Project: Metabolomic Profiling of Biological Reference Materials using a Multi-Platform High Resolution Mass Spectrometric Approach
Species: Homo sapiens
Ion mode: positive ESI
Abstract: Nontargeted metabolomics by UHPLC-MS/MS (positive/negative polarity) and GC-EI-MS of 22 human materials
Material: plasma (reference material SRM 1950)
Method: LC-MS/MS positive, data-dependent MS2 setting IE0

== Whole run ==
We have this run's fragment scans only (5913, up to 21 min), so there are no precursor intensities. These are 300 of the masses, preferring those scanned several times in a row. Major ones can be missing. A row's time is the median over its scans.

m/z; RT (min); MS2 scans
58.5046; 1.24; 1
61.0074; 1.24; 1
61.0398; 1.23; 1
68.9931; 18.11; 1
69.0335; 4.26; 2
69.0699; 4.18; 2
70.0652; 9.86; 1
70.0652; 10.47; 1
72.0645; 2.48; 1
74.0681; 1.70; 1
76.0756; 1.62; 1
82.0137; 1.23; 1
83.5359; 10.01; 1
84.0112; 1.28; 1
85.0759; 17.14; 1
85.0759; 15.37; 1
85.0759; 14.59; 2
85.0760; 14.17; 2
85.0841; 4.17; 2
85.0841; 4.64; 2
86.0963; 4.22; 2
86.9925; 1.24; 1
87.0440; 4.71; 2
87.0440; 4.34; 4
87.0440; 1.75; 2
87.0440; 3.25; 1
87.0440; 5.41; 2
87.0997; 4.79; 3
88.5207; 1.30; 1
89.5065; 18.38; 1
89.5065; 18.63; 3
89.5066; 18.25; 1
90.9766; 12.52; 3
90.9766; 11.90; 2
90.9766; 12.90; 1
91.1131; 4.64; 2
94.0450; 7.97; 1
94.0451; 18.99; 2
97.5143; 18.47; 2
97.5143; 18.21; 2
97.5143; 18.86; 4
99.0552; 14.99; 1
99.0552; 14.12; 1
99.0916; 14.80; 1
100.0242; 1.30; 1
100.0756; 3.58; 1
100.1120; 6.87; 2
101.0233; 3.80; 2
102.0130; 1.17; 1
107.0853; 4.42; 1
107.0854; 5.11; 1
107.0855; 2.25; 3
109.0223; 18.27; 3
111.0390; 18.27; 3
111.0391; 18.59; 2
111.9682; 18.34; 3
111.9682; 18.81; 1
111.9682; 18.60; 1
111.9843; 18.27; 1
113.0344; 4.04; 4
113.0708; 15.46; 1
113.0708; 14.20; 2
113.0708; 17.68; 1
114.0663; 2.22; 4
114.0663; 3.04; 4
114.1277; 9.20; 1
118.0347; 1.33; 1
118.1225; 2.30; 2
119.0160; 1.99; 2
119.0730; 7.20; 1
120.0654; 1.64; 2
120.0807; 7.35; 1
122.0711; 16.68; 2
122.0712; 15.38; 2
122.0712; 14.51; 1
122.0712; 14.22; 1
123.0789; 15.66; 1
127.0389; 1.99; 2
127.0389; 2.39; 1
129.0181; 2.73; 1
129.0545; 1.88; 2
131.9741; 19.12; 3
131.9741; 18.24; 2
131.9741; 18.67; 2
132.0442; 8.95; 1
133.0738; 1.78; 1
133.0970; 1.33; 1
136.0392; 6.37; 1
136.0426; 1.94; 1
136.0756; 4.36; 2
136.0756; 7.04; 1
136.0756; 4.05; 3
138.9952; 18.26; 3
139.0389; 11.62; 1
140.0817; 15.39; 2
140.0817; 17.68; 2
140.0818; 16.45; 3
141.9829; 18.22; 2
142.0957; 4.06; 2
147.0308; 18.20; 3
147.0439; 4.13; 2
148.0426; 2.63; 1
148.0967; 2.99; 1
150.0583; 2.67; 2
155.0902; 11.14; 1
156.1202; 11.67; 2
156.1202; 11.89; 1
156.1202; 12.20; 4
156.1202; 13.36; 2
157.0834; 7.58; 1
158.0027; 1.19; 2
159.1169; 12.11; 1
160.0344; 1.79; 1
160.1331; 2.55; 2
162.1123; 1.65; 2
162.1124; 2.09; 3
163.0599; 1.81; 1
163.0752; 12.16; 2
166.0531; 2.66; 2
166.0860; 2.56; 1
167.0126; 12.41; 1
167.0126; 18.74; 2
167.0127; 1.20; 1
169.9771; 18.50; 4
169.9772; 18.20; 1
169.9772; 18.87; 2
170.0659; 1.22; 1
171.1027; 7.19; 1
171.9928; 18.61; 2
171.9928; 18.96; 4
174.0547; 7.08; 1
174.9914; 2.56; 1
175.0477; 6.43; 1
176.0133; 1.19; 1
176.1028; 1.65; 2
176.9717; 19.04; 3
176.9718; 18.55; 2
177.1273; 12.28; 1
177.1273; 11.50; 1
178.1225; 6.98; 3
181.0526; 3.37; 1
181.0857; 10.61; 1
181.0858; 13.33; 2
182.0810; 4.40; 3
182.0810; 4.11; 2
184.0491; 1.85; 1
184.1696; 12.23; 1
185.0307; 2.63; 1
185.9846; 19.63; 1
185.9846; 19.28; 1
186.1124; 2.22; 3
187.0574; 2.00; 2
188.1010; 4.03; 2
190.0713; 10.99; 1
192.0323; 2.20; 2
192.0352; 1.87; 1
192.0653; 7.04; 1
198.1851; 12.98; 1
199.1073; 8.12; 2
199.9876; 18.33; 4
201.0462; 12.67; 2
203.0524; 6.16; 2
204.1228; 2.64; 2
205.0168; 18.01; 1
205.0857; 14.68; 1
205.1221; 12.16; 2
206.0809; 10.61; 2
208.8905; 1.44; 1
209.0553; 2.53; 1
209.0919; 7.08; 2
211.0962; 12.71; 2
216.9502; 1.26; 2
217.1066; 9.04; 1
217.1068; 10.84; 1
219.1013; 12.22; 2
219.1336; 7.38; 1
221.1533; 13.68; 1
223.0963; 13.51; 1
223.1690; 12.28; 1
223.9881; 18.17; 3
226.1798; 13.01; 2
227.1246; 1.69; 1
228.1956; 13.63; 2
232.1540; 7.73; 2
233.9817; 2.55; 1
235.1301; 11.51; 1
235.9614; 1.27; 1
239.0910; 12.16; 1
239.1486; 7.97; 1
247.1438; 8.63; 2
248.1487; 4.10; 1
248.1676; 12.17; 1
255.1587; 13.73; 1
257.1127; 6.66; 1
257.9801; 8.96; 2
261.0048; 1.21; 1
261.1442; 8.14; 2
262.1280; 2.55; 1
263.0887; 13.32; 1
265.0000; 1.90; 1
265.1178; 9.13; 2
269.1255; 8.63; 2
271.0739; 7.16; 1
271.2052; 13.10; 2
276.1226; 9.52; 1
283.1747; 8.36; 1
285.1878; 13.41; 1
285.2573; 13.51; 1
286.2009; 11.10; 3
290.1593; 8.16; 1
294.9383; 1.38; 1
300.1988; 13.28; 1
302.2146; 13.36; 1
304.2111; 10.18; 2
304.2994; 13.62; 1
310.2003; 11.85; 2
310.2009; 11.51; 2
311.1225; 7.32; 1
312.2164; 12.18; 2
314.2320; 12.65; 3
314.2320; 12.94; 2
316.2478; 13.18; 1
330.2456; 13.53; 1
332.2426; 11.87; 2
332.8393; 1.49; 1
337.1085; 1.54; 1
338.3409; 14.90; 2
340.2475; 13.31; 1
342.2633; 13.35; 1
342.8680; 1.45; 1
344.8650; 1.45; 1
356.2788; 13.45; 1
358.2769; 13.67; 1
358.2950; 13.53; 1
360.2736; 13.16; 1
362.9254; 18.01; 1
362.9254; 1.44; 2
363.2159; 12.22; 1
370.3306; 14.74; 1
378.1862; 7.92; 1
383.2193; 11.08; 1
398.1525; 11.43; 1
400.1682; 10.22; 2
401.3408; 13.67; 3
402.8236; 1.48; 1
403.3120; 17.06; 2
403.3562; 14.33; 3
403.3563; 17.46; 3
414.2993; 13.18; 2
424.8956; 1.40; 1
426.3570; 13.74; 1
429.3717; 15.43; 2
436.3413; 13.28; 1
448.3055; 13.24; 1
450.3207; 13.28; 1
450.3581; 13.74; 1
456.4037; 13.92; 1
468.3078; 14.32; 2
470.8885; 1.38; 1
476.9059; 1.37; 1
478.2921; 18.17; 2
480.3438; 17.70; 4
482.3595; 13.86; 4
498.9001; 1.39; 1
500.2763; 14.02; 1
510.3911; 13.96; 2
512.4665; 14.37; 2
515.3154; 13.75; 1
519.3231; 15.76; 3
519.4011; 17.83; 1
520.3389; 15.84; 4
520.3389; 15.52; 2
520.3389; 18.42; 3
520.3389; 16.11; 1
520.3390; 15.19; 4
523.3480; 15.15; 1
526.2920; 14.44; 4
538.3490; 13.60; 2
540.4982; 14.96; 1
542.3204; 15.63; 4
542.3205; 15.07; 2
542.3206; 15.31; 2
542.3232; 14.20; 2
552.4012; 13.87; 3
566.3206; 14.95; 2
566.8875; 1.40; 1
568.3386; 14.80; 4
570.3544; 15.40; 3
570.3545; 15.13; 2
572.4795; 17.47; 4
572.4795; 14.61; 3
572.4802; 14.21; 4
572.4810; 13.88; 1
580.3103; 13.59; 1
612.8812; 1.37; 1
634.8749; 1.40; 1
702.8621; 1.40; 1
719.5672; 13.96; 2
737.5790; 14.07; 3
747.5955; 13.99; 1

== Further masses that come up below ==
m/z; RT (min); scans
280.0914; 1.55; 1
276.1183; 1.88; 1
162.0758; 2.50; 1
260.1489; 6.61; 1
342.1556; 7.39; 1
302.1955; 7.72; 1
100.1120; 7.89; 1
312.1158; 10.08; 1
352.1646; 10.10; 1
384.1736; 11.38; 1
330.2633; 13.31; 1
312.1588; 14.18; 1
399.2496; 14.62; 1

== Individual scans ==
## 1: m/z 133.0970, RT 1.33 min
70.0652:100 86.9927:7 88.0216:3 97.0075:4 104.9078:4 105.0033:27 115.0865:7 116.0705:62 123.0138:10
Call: Likely Ornithine, NCCCC(N)C(=O)O (C5H12N2O2, [M+H]+). Likely class: Carboxylic acids and derivatives.
Structure candidates for C5H12N2O2 [M+H]+, most likely first: Ornithine, NCCCC(N)C(=O)O, p=82%; something else, p=18%
Fragment ions: 116.0705: C5H10NO2+ (NH3 lost); 115.0865: C5H11N2O+ (H2O lost); 70.0652: C4H8N+ (CH5NO2 lost)

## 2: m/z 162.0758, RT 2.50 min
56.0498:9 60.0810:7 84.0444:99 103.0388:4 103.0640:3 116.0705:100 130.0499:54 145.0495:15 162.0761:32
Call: Putatively Glutamic acid gamma methyl ester (C6H11NO4, [M+H]+): COC(=O)CCC(N)C(=O)O.
Fragment ions: 162.0761: C6H12NO4+ precursor; 145.0495: C6H9O4+ (NH3 lost); 130.0499: C5H8NO3+ (CH4O lost); 116.0705: C5H10NO2+ (CH2O2 lost); 103.0388: C4H7O3+ (C2H5NO lost); 84.0444: C4H6NO+ (C2H6O3 lost); 56.0498: C3H6N+

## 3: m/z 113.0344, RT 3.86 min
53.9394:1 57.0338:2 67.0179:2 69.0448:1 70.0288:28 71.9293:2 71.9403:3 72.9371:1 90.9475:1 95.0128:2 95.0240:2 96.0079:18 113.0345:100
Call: [M+H]+, C4H4N2O2, O=c1cc[nH]c(=O)[nH]1, Uracil [level 2] Isomers are not excluded. Compound class: Organoheterocyclic compounds > Diazines.
Fragment ions: 113.0345: C4H5N2O2+ precursor; 96.0079: C4H2NO2+ (NH3 lost); 95.0240: C4H3N2O+ (H2O lost); 70.0288: C3H4NO+ (HNCO lost); 69.0448: C3H5N2+ (CO2 lost)

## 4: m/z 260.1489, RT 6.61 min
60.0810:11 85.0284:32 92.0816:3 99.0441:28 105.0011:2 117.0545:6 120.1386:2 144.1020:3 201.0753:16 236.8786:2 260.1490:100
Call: Level 3: CAR 5:1;O | C12H21NO5 | [M+H]+. Only the carbons, unsaturation and extra oxygens of the chain are known.
Fragment ions: 260.1490: C12H22NO5+ precursor; 201.0753: C9H13O5+ (C3H9N lost); 144.1020: C7H14NO2+; 117.0545: C5H9O3+; 99.0441: C5H7O2+; 85.0284: C4H5O2+; 60.0810: C3H10N+

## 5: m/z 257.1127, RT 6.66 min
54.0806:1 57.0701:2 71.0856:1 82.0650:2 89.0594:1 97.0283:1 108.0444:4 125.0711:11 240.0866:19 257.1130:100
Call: Tentatively 1-(beta-Ribofuranosyl)-1,4-dihydronicotinamide, NC(=O)C1=CN(C2OC(CO)C(O)C2O)C=CC1 (C11H16N2O5, [M+H]+).
Structure candidates for C11H16N2O5 [M+H]+, most likely first: 1-(beta-Ribofuranosyl)-1,4-dihydronicotinamide, NC(=O)C1=CN(C2OC(CO)C(O)C2O)C=CC1, p=57%; NC(=O)C1=CN(C2(O)COC(CO)C2O)C=CC1, p=3%; something else, p=40%
Fragment ions: 257.1130: C11H17N2O5+ precursor; 240.0866: C11H14NO5+ (NH3 lost); 125.0711: C6H9N2O+; 108.0444: C6H6NO+; 97.0283: C5H5O2+; 89.0594: C4H9O2+; 82.0650: C5H8N+; 71.0856: C5H11+; 57.0701: C4H9+

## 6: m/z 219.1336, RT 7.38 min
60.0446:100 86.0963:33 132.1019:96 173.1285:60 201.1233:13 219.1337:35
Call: C9H18N2O4, seen as [M+H]+. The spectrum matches Serylleucine, CC(C)CC(NC(=O)C(N)CO)C(=O)O (MSI level 2). A positional isomer or stereoisomer could give the same spectrum. Class: Carboxylic acids and derivatives.
Fragment ions: 219.1337: C9H19N2O4+ precursor; 201.1233: C9H17N2O3+ (H2O lost); 173.1285: C8H17N2O2+ (CH2O2 lost); 132.1019: C6H14NO2+ (C3H5NO2 lost); 86.0963: C5H12N+; 60.0446: C2H6NO+

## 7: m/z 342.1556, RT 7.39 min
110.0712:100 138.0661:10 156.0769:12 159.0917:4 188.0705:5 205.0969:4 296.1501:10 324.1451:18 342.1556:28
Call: [M+H]+, C17H19N5O3, NC(Cc1c[nH]cn1)C(=O)NC(Cc1c[nH]c2ccccc12)C(=O)O, His Trp from METLIN [level 2]. (Organic acids and derivatives / Carboxylic acids and derivatives).
Fragment ions: 342.1556: C17H20N5O3+ precursor; 324.1451: C17H18N5O2+ (H2O lost); 296.1501: C16H18N5O+ (CH2O2 lost); 205.0969: C11H13N2O2+ (piece *NC(Cc1c[nH]c2ccccc12)C(=O)O); 188.0705: C11H10NO2+ (piece *C(Cc1c[nH]c2ccccc12)C(=O)O); 159.0917: C10H11N2+ tryptophan immonium; 156.0769: C6H10N3O2+; 138.0661: C6H8N3O+ (piece *C(=O)C(N)Cc1c[nH]cn1); 110.0712: C5H8N3+ histidine immonium

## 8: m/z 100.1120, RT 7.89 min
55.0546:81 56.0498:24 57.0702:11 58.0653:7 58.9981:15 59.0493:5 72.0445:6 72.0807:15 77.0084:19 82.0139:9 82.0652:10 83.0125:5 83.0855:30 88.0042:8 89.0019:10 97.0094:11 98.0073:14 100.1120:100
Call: Tentatively Cyclohexylamine, NC1CCCCC1 (C6H13N, [M+H]+). Likely class: Organonitrogen compounds.
Structure candidates for C6H13N [M+H]+, most likely first: Cyclohexylamine, NC1CCCCC1, p=56%; something else, p=44%
Fragment ions: 100.1120: C6H14N+ precursor; 83.0855: C6H11+ (NH3 lost); 72.0807: C4H10N+ (C2H4 lost); 58.0653: C3H8N+ (C3H6 lost); 57.0702: C4H9+ (C2H5N lost); 56.0498: C3H6N+ (C3H8 lost); 55.0546: C4H7+ (C2H7N lost)

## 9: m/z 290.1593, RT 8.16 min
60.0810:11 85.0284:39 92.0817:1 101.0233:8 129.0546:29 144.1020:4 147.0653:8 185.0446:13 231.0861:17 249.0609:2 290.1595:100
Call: CAR 6:1;O2, C13H23NO6, [M+H]+; acylcarnitine by its class-specific fragments.
Fragment ions: 290.1595: C13H24NO6+ precursor; 231.0861: C10H15O6+ (C3H9N lost); 147.0653: C6H11O4+; 144.1020: C7H14NO2+; 129.0546: C6H9O3+; 101.0233: C4H5O3+; 85.0284: C4H5O2+; 60.0810: C3H10N+

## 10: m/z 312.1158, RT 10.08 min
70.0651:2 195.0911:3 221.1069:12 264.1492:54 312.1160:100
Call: Likely 6-piperazin-1-ylbenzo[b][1,4]benzothiazepine 11-oxide, O=S1c2ccccc2N=C(N2CCNCC2)c2ccccc21 (C17H17N3OS, [M+H]+). Likely class: Benzothiazepines.
Structure candidates for C17H17N3OS [M+H]+, most likely first: 6-piperazin-1-ylbenzo[b][1,4]benzothiazepine 11-oxide, O=S1c2ccccc2N=C(N2CCNCC2)c2ccccc21, p=76%; something else, p=24%
Fragment ions: 312.1160: C17H18N3OS+ precursor; 264.1492: C17H18N3+ (OS lost); 221.1069: C15H13N2+ (C2H5NOS lost); 195.0911: C13H11N2+

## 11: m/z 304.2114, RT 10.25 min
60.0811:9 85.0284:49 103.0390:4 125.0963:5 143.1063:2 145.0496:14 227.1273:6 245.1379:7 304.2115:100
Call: Fragments are those of a acylcarnitine. Mass fits CAR 8:0;O, C15H29NO5, as [M+H]+.
Fragment ions: 304.2115: C15H30NO5+ precursor; 245.1379: C12H21O5+ (C3H9N lost); 227.1273: C12H19O4+; 145.0496: C6H9O4+; 143.1063: C8H15O2+; 125.0963: C8H13O+; 103.0390: C4H7O3+; 85.0284: C4H5O2+; 60.0811: C3H10N+

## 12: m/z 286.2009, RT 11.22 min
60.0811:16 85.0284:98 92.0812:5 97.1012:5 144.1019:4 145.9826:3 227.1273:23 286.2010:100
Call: CAR 8:1, C15H27NO4, [M+H]+; acylcarnitine by its class-specific fragments. The chain is known only by its carbons and double bonds.
Fragment ions: 286.2010: C15H28NO4+ precursor; 227.1273: C12H19O4+ (C3H9N lost); 97.1012: C7H13+; 85.0284: C4H5O2+; 60.0811: C3H10N+

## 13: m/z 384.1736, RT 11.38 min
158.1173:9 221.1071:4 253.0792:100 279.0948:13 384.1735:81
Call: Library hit: Quetiapine; C21H25N3O2S; [M+H]+; C1CN(C2=Nc3ccccc3Sc3ccccc32)CCN1CCOCCO. Belongs to Benzothiazepines.
Fragment ions: 384.1735: C21H26N3O2S+ precursor; 279.0948: C17H15N2S+; 253.0792: C15H13N2S+; 221.1071: C15H13N2+; 158.1173: C8H16NO2+

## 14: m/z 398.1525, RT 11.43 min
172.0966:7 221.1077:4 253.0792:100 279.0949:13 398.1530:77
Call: Likely O=C(O)COCCN1CCN(C2=Nc3ccccc3Sc3ccccc32)CC1 (C21H23N3O3S, [M+H]+). Likely class: Benzothiazepines.
Structure candidates for C21H23N3O3S [M+H]+, most likely first: O=C(O)COCCN1CCN(C2=Nc3ccccc3Sc3ccccc32)CC1, p=75%; something else, p=25%
Fragment ions: 398.1530: C21H24N3O3S+ precursor; 279.0949: C17H15N2S+; 253.0792: C15H13N2S+; 172.0966: C8H14NO3+

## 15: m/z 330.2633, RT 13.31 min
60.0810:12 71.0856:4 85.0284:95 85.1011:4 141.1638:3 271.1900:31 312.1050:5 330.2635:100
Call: CAR 11:0, C18H35NO4, [M+H]+; acylcarnitine by its class-specific fragments.
Fragment ions: 330.2635: C18H36NO4+ precursor; 271.1900: C15H27O4+ (C3H9N lost); 85.1011: C6H13+; 85.0284: C4H5O2+; 60.0810: C3H10N+

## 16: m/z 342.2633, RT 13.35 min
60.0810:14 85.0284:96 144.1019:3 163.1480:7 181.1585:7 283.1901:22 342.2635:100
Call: Level 3: CAR 12:1 | C19H35NO4 | [M+H]+.
Fragment ions: 342.2635: C19H36NO4+ precursor; 283.1901: C16H27O4+ (C3H9N lost); 181.1585: C12H21O+; 163.1480: C12H19+; 85.0284: C4H5O2+; 60.0810: C3H10N+

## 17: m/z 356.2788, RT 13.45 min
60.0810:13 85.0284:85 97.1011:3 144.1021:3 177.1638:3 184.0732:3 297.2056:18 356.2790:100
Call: acylcarnitine; CAR 13:1; C20H37NO4; [M+H]+. The chain is known only by its carbons and double bonds.
Fragment ions: 356.2790: C20H38NO4+ precursor; 297.2056: C17H29O4+ (C3H9N lost); 85.0284: C4H5O2+; 60.0810: C3H10N+

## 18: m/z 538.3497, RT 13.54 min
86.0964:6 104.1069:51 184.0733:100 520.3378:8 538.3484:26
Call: [M+H]+ of LPC 18:1;O, C26H52NO8P.
Fragment ions: 538.3484: C26H53NO8P+ precursor; 520.3378: C26H51NO7P+ (H2O lost); 184.0733: C5H15NO4P+; 104.1069: C5H14NO+; 86.0964: C5H12N+

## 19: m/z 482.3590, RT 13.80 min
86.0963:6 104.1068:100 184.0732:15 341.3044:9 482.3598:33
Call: C24H52NO6P, seen as [M+H]+: LPC O-16:0. Class: ether lysophosphatidylcholine.
Fragment ions: 482.3598: C24H53NO6P+ precursor; 184.0732: C5H15NO4P+; 104.1068: C5H14NO+; 86.0963: C5H12N+

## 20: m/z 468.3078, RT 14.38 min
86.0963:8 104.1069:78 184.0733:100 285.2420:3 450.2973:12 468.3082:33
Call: Fragments are those of a lysophosphatidylcholine. Mass fits LPC 14:0, C22H46NO7P, as [M+H]+.
Fragment ions: 468.3082: C22H47NO7P+ precursor; 450.2973: C22H45NO6P+ (H2O lost); 184.0733: C5H15NO4P+; 104.1069: C5H14NO+; 86.0963: C5H12N+

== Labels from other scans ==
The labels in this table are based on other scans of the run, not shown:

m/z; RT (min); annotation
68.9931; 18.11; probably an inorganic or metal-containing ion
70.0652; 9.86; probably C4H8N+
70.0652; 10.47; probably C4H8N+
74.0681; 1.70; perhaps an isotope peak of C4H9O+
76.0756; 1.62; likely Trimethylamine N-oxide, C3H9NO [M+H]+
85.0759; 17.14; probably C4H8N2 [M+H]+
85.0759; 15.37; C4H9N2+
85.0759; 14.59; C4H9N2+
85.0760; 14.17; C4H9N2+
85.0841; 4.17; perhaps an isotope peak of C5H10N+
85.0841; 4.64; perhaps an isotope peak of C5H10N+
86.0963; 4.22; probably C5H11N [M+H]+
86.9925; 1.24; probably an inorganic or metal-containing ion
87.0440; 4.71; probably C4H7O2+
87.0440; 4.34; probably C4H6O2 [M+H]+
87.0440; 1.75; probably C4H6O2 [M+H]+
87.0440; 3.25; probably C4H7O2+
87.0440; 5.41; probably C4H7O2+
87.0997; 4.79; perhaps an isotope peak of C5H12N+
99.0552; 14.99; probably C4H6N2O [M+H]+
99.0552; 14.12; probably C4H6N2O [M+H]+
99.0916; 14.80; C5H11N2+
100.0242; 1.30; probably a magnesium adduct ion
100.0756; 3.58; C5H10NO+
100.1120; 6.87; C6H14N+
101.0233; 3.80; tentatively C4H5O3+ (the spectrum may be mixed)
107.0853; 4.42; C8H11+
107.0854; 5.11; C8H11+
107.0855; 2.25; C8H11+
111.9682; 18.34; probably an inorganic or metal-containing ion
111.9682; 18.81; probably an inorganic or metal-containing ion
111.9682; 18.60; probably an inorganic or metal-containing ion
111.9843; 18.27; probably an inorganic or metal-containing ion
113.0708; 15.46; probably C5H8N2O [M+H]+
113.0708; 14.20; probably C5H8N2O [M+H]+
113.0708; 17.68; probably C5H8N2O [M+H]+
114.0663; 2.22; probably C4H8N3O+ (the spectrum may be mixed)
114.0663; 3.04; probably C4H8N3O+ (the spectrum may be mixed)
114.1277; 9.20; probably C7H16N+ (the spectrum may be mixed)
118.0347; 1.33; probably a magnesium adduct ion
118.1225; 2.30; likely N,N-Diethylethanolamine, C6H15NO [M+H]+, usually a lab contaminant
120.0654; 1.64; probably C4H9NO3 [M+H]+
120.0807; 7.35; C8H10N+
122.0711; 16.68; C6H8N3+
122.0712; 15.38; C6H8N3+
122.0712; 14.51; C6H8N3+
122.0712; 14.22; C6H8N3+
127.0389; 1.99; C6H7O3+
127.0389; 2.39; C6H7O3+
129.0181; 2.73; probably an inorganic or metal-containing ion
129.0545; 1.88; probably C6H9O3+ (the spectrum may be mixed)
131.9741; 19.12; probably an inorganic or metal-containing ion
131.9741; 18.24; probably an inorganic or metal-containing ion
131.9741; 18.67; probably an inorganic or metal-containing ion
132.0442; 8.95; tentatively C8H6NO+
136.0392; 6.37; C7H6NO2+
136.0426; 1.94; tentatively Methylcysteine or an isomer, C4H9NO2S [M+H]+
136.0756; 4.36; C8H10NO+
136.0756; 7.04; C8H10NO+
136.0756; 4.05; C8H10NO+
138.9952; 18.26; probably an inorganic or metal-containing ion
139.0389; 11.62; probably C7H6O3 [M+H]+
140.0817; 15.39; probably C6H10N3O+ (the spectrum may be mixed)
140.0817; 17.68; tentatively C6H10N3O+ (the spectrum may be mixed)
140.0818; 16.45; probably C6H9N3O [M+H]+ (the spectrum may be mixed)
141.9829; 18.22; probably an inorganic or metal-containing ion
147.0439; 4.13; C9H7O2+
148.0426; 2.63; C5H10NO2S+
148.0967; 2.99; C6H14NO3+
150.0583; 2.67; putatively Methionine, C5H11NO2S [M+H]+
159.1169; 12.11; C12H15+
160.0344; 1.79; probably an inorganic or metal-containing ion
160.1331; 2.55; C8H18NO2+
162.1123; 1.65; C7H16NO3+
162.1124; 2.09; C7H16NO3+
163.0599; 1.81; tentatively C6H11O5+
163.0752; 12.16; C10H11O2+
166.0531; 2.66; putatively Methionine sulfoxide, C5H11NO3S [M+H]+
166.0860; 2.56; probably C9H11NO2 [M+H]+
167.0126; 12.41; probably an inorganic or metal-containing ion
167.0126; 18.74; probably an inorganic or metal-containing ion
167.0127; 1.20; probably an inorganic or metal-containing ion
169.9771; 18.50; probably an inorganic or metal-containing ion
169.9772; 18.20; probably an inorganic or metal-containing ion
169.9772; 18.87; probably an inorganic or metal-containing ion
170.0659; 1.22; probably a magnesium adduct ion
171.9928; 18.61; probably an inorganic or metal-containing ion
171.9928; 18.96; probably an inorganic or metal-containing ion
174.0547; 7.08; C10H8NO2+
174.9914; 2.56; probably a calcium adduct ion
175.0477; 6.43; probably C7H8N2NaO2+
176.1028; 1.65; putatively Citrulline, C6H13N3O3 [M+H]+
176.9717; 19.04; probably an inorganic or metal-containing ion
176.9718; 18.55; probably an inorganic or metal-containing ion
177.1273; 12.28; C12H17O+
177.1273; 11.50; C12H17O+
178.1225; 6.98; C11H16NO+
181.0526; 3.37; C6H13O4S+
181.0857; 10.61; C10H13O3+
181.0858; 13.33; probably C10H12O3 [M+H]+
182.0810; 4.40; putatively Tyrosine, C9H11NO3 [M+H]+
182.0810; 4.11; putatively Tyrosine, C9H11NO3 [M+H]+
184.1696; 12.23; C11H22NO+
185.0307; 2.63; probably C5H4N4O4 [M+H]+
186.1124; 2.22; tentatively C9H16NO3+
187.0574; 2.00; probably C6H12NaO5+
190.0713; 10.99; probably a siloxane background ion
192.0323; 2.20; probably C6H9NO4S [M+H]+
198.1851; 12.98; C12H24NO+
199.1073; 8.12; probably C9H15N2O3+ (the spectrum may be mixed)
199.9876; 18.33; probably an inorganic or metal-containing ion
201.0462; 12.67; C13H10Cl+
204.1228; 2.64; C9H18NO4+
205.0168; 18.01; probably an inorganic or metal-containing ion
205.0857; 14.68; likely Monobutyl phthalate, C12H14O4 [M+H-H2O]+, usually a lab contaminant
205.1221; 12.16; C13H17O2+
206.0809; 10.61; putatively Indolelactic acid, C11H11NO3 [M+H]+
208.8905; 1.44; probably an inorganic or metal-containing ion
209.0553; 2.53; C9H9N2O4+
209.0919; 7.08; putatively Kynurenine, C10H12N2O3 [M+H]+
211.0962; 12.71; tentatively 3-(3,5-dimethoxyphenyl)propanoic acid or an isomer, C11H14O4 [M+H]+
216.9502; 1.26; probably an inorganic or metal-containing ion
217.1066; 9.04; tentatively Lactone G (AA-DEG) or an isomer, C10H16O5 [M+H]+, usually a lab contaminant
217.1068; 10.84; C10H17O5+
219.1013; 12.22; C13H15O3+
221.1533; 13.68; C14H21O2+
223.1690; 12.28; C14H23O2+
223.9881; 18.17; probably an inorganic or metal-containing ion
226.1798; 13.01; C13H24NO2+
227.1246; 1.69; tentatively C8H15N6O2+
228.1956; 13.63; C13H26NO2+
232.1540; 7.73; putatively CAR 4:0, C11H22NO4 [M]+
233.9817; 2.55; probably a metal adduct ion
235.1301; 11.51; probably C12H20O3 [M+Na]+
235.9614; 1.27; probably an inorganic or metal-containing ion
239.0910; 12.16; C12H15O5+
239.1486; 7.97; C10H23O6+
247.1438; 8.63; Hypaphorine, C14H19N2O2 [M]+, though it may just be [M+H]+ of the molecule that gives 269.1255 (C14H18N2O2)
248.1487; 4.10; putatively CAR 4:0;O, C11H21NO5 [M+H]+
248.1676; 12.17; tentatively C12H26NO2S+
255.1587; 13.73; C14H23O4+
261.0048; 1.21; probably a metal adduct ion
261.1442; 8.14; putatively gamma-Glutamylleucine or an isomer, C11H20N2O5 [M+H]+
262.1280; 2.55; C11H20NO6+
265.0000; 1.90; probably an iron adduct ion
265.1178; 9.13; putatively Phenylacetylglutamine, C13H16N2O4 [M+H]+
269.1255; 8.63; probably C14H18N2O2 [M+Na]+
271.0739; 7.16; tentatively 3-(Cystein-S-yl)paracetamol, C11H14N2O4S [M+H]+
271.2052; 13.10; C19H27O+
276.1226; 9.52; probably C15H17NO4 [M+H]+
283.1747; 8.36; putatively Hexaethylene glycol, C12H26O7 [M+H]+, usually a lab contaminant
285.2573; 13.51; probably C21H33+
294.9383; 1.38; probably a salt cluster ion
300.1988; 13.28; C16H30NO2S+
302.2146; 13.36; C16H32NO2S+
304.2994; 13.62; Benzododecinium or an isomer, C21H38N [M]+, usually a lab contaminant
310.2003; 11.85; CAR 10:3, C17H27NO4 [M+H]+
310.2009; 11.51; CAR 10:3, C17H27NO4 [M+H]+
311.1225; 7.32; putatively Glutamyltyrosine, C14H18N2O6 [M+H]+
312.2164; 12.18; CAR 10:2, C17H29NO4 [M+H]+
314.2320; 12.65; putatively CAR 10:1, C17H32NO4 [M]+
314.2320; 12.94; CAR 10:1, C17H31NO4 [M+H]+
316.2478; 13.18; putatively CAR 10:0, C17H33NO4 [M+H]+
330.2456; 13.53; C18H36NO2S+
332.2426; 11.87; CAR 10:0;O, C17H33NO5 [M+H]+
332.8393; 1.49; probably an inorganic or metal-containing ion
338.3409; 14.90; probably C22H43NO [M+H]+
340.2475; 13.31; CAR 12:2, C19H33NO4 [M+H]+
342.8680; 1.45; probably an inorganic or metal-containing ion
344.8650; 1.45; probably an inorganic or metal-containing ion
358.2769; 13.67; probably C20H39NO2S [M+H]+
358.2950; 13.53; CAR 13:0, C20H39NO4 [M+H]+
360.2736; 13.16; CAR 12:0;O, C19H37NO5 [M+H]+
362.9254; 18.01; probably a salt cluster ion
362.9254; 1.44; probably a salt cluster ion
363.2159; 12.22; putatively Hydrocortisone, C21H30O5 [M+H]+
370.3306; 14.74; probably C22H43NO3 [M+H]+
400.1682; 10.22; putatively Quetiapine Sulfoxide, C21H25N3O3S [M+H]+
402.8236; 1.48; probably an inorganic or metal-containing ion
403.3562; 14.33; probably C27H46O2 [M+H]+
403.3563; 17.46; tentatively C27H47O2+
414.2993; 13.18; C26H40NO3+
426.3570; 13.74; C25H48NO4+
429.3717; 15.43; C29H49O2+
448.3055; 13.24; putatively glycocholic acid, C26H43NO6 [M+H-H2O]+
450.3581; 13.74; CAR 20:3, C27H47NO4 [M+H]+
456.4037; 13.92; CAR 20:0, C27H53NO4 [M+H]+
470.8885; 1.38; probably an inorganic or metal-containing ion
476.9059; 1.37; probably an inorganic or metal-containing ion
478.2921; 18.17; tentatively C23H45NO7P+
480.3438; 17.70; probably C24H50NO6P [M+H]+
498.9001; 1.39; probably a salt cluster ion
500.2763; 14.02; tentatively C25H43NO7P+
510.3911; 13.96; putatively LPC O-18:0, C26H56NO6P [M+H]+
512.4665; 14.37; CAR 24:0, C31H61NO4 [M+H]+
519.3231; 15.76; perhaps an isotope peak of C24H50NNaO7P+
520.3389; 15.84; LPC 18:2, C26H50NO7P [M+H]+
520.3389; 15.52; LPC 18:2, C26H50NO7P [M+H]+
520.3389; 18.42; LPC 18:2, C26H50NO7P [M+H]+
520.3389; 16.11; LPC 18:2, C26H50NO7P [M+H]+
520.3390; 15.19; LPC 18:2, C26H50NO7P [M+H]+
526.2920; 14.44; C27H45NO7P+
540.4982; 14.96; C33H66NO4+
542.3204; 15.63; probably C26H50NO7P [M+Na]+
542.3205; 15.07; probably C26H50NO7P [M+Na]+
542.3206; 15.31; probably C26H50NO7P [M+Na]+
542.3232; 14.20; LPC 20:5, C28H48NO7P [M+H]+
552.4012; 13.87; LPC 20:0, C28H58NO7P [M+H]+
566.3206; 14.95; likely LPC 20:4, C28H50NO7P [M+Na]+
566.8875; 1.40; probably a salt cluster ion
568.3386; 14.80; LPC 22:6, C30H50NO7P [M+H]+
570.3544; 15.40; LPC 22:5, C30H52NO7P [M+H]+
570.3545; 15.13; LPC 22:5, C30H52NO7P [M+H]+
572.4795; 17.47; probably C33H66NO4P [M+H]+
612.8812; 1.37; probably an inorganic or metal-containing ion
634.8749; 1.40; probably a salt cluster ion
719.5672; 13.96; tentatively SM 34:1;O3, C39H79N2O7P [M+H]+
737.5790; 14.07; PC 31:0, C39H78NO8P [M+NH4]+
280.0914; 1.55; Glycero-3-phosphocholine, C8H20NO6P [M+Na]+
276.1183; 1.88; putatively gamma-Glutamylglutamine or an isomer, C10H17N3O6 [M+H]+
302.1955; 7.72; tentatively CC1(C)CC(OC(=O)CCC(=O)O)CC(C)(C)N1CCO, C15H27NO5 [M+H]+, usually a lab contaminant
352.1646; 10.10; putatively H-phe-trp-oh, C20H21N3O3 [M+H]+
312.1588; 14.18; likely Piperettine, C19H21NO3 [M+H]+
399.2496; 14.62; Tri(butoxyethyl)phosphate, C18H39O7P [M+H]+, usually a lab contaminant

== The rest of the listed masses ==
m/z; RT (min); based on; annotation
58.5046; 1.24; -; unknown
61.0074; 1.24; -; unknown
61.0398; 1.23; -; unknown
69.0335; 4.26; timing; probably [M+H-H2O]+ of the molecule that gives 87.0440 (C4H6O2)
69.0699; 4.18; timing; probably [M+H-NH3]+ of the molecule that gives 86.0963 (C5H11N)
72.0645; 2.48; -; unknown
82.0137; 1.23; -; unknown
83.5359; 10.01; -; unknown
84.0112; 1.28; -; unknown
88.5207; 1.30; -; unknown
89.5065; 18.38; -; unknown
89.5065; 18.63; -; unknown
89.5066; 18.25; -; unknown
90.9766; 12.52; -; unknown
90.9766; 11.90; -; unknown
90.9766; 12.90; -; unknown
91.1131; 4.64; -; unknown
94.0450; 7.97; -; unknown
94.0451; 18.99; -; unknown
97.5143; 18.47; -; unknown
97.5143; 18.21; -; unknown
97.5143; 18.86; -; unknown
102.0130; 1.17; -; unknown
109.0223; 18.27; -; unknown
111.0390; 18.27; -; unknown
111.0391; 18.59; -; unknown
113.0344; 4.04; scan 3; putatively Uracil, C4H4N2O2 [M+H]+
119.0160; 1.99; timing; probably [M+H-NH3]+ of the molecule that gives 136.0426 (tentatively Methylcysteine or an isomer)
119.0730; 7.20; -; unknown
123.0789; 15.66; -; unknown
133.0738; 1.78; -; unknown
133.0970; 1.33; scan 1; likely Ornithine, C5H12N2O2 [M+H]+
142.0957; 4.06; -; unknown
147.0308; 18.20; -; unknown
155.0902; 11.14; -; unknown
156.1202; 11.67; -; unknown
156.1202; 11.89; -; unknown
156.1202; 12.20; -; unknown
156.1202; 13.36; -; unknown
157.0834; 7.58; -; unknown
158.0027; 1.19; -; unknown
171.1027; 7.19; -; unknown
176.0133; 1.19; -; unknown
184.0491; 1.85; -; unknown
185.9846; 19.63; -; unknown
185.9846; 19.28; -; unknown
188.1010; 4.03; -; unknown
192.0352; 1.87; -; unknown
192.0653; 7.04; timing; probably [M+H-NH3]+ of the molecule that gives 209.0919 (putatively Kynurenine)
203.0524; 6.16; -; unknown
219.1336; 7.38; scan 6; putatively Serylleucine or an isomer, C9H18N2O4 [M+H]+
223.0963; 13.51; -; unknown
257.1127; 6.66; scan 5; tentatively 1-(beta-Ribofuranosyl)-1,4-dihydronicotinamide, C11H16N2O5 [M+H]+
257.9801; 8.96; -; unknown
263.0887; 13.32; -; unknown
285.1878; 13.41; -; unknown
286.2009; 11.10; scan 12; CAR 8:1, C15H27NO4 [M+H]+
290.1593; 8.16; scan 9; CAR 6:1;O2, C13H23NO6 [M+H]+
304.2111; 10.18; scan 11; CAR 8:0;O, C15H29NO5 [M+H]+
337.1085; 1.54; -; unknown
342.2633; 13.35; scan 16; CAR 12:1, C19H35NO4 [M+H]+
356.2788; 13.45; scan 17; CAR 13:1, C20H37NO4 [M+H]+
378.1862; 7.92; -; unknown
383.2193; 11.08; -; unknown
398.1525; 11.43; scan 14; likely O=C(O)COCCN1CCN(C2=Nc3ccccc3Sc3ccccc32)CC1, C21H23N3O3S [M+H]+
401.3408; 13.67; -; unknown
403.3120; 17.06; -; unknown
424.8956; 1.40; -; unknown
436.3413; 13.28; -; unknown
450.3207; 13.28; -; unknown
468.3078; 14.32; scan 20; LPC 14:0, C22H46NO7P [M+H]+
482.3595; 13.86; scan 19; putatively LPC O-16:0, C24H52NO6P [M+H]+
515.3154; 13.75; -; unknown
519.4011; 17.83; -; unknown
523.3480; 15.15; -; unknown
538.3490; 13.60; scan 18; LPC 18:1;O, C26H52NO8P [M+H]+
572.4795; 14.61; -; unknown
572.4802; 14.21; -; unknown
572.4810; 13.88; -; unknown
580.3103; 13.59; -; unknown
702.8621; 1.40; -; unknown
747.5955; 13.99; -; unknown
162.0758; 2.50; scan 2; putatively Glutamic acid gamma methyl ester, C6H11NO4 [M+H]+
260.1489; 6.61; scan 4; CAR 5:1;O, C12H21NO5 [M+H]+
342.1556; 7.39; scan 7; putatively His Trp from METLIN, C17H19N5O3 [M+H]+
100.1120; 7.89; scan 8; tentatively Cyclohexylamine, C6H13N [M+H]+, usually a lab contaminant
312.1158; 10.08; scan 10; likely 6-piperazin-1-ylbenzo[b][1,4]benzothiazepine 11-oxide, C17H17N3OS [M+H]+
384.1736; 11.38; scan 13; putatively Quetiapine, C21H25N3O2S [M+H]+
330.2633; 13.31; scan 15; CAR 11:0, C18H35NO4 [M+H]+

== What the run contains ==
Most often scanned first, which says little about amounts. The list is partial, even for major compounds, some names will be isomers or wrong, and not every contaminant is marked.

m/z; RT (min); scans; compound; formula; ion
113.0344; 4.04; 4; putatively Uracil; C4H4N2O2; [M+H]+
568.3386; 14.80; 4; LPC 22:6; C30H50NO7P; [M+H]+
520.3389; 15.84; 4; LPC 18:2; C26H50NO7P; [M+H]+
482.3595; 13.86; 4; putatively LPC O-16:0; C24H52NO6P; [M+H]+
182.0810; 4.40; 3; putatively Tyrosine; C9H11NO3; [M+H]+
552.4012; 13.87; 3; LPC 20:0; C28H58NO7P; [M+H]+
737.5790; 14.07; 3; PC 31:0; C39H78NO8P; [M+NH4]+
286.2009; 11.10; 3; CAR 8:1; C15H27NO4; [M+H]+
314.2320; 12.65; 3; putatively CAR 10:1; C17H32NO4; [M]+
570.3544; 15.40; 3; LPC 22:5; C30H52NO7P; [M+H]+
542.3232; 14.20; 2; LPC 20:5; C28H48NO7P; [M+H]+
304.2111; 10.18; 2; CAR 8:0;O; C15H29NO5; [M+H]+
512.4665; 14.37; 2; CAR 24:0; C31H61NO4; [M+H]+
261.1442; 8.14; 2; putatively gamma-Glutamylleucine or an isomer; C11H20N2O5; [M+H]+
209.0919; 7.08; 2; putatively Kynurenine; C10H12N2O3; [M+H]+
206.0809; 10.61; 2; putatively Indolelactic acid; C11H11NO3; [M+H]+
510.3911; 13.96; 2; putatively LPC O-18:0; C26H56NO6P; [M+H]+
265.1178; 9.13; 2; putatively Phenylacetylglutamine; C13H16N2O4; [M+H]+
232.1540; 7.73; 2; putatively CAR 4:0; C11H22NO4; [M]+
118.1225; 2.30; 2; likely N,N-Diethylethanolamine, usually a lab contaminant; C6H15NO; [M+H]+
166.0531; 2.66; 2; putatively Methionine sulfoxide; C5H11NO3S; [M+H]+
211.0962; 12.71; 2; tentatively 3-(3,5-dimethoxyphenyl)propanoic acid or an isomer; C11H14O4; [M+H]+
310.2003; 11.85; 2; CAR 10:3; C17H27NO4; [M+H]+
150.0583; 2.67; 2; putatively Methionine; C5H11NO2S; [M+H]+
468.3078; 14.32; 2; LPC 14:0; C22H46NO7P; [M+H]+
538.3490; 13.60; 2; LPC 18:1;O; C26H52NO8P; [M+H]+
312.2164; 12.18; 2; CAR 10:2; C17H29NO4; [M+H]+
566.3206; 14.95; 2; likely LPC 20:4; C28H50NO7P; [M+Na]+
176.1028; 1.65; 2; putatively Citrulline; C6H13N3O3; [M+H]+
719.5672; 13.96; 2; tentatively SM 34:1;O3; C39H79N2O7P; [M+H]+
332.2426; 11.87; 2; CAR 10:0;O; C17H33NO5; [M+H]+
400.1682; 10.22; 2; putatively Quetiapine Sulfoxide; C21H25N3O3S; [M+H]+
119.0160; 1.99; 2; tentatively Methylcysteine or an isomer; C4H9NO2S; probably [M+H-NH3]+
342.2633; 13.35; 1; CAR 12:1; C19H35NO4; [M+H]+
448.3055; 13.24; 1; putatively glycocholic acid; C26H43NO6; [M+H-H2O]+
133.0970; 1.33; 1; likely Ornithine; C5H12N2O2; [M+H]+
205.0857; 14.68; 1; likely Monobutyl phthalate, usually a lab contaminant; C12H14O4; [M+H-H2O]+
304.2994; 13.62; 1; Benzododecinium or an isomer, usually a lab contaminant; C21H38N; [M]+
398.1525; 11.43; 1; likely O=C(O)COCCN1CCN(C2=Nc3ccccc3Sc3ccccc32)CC1; C21H23N3O3S; [M+H]+
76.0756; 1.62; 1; likely Trimethylamine N-oxide; C3H9NO; [M+H]+
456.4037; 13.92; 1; CAR 20:0; C27H53NO4; [M+H]+
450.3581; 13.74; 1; CAR 20:3; C27H47NO4; [M+H]+
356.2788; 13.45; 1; CAR 13:1; C20H37NO4; [M+H]+
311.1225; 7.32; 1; putatively Glutamyltyrosine; C14H18N2O6; [M+H]+
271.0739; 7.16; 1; tentatively 3-(Cystein-S-yl)paracetamol; C11H14N2O4S; [M+H]+
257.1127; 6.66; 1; tentatively 1-(beta-Ribofuranosyl)-1,4-dihydronicotinamide; C11H16N2O5; [M+H]+
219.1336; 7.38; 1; putatively Serylleucine or an isomer; C9H18N2O4; [M+H]+
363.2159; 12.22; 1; putatively Hydrocortisone; C21H30O5; [M+H]+
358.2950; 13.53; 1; CAR 13:0; C20H39NO4; [M+H]+
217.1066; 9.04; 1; tentatively Lactone G (AA-DEG) or an isomer, usually a lab contaminant; C10H16O5; [M+H]+
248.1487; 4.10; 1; putatively CAR 4:0;O; C11H21NO5; [M+H]+
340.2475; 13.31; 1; CAR 12:2; C19H33NO4; [M+H]+
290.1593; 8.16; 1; CAR 6:1;O2; C13H23NO6; [M+H]+
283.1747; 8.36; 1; putatively Hexaethylene glycol, usually a lab contaminant; C12H26O7; [M+H]+
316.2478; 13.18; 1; putatively CAR 10:0; C17H33NO4; [M+H]+
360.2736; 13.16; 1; CAR 12:0;O; C19H37NO5; [M+H]+
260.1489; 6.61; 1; CAR 5:1;O; C12H21NO5; [M+H]+
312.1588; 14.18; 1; likely Piperettine; C19H21NO3; [M+H]+
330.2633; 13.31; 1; CAR 11:0; C18H35NO4; [M+H]+
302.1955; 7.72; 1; tentatively CC1(C)CC(OC(=O)CCC(=O)O)CC(C)(C)N1CCO, usually a lab contaminant; C15H27NO5; [M+H]+
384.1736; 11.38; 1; putatively Quetiapine; C21H25N3O2S; [M+H]+
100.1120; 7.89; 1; tentatively Cyclohexylamine, usually a lab contaminant; C6H13N; [M+H]+
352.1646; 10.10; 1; putatively H-phe-trp-oh; C20H21N3O3; [M+H]+
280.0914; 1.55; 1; Glycero-3-phosphocholine; C8H20NO6P; [M+Na]+
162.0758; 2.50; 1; putatively Glutamic acid gamma methyl ester; C6H11NO4; [M+H]+
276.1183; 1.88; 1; putatively gamma-Glutamylglutamine or an isomer; C10H17N3O6; [M+H]+
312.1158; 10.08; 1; likely 6-piperazin-1-ylbenzo[b][1,4]benzothiazepine 11-oxide; C17H17N3OS; [M+H]+
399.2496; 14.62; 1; Tri(butoxyethyl)phosphate, usually a lab contaminant; C18H39O7P; [M+H]+
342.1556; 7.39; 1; putatively His Trp from METLIN; C17H19N5O3; [M+H]+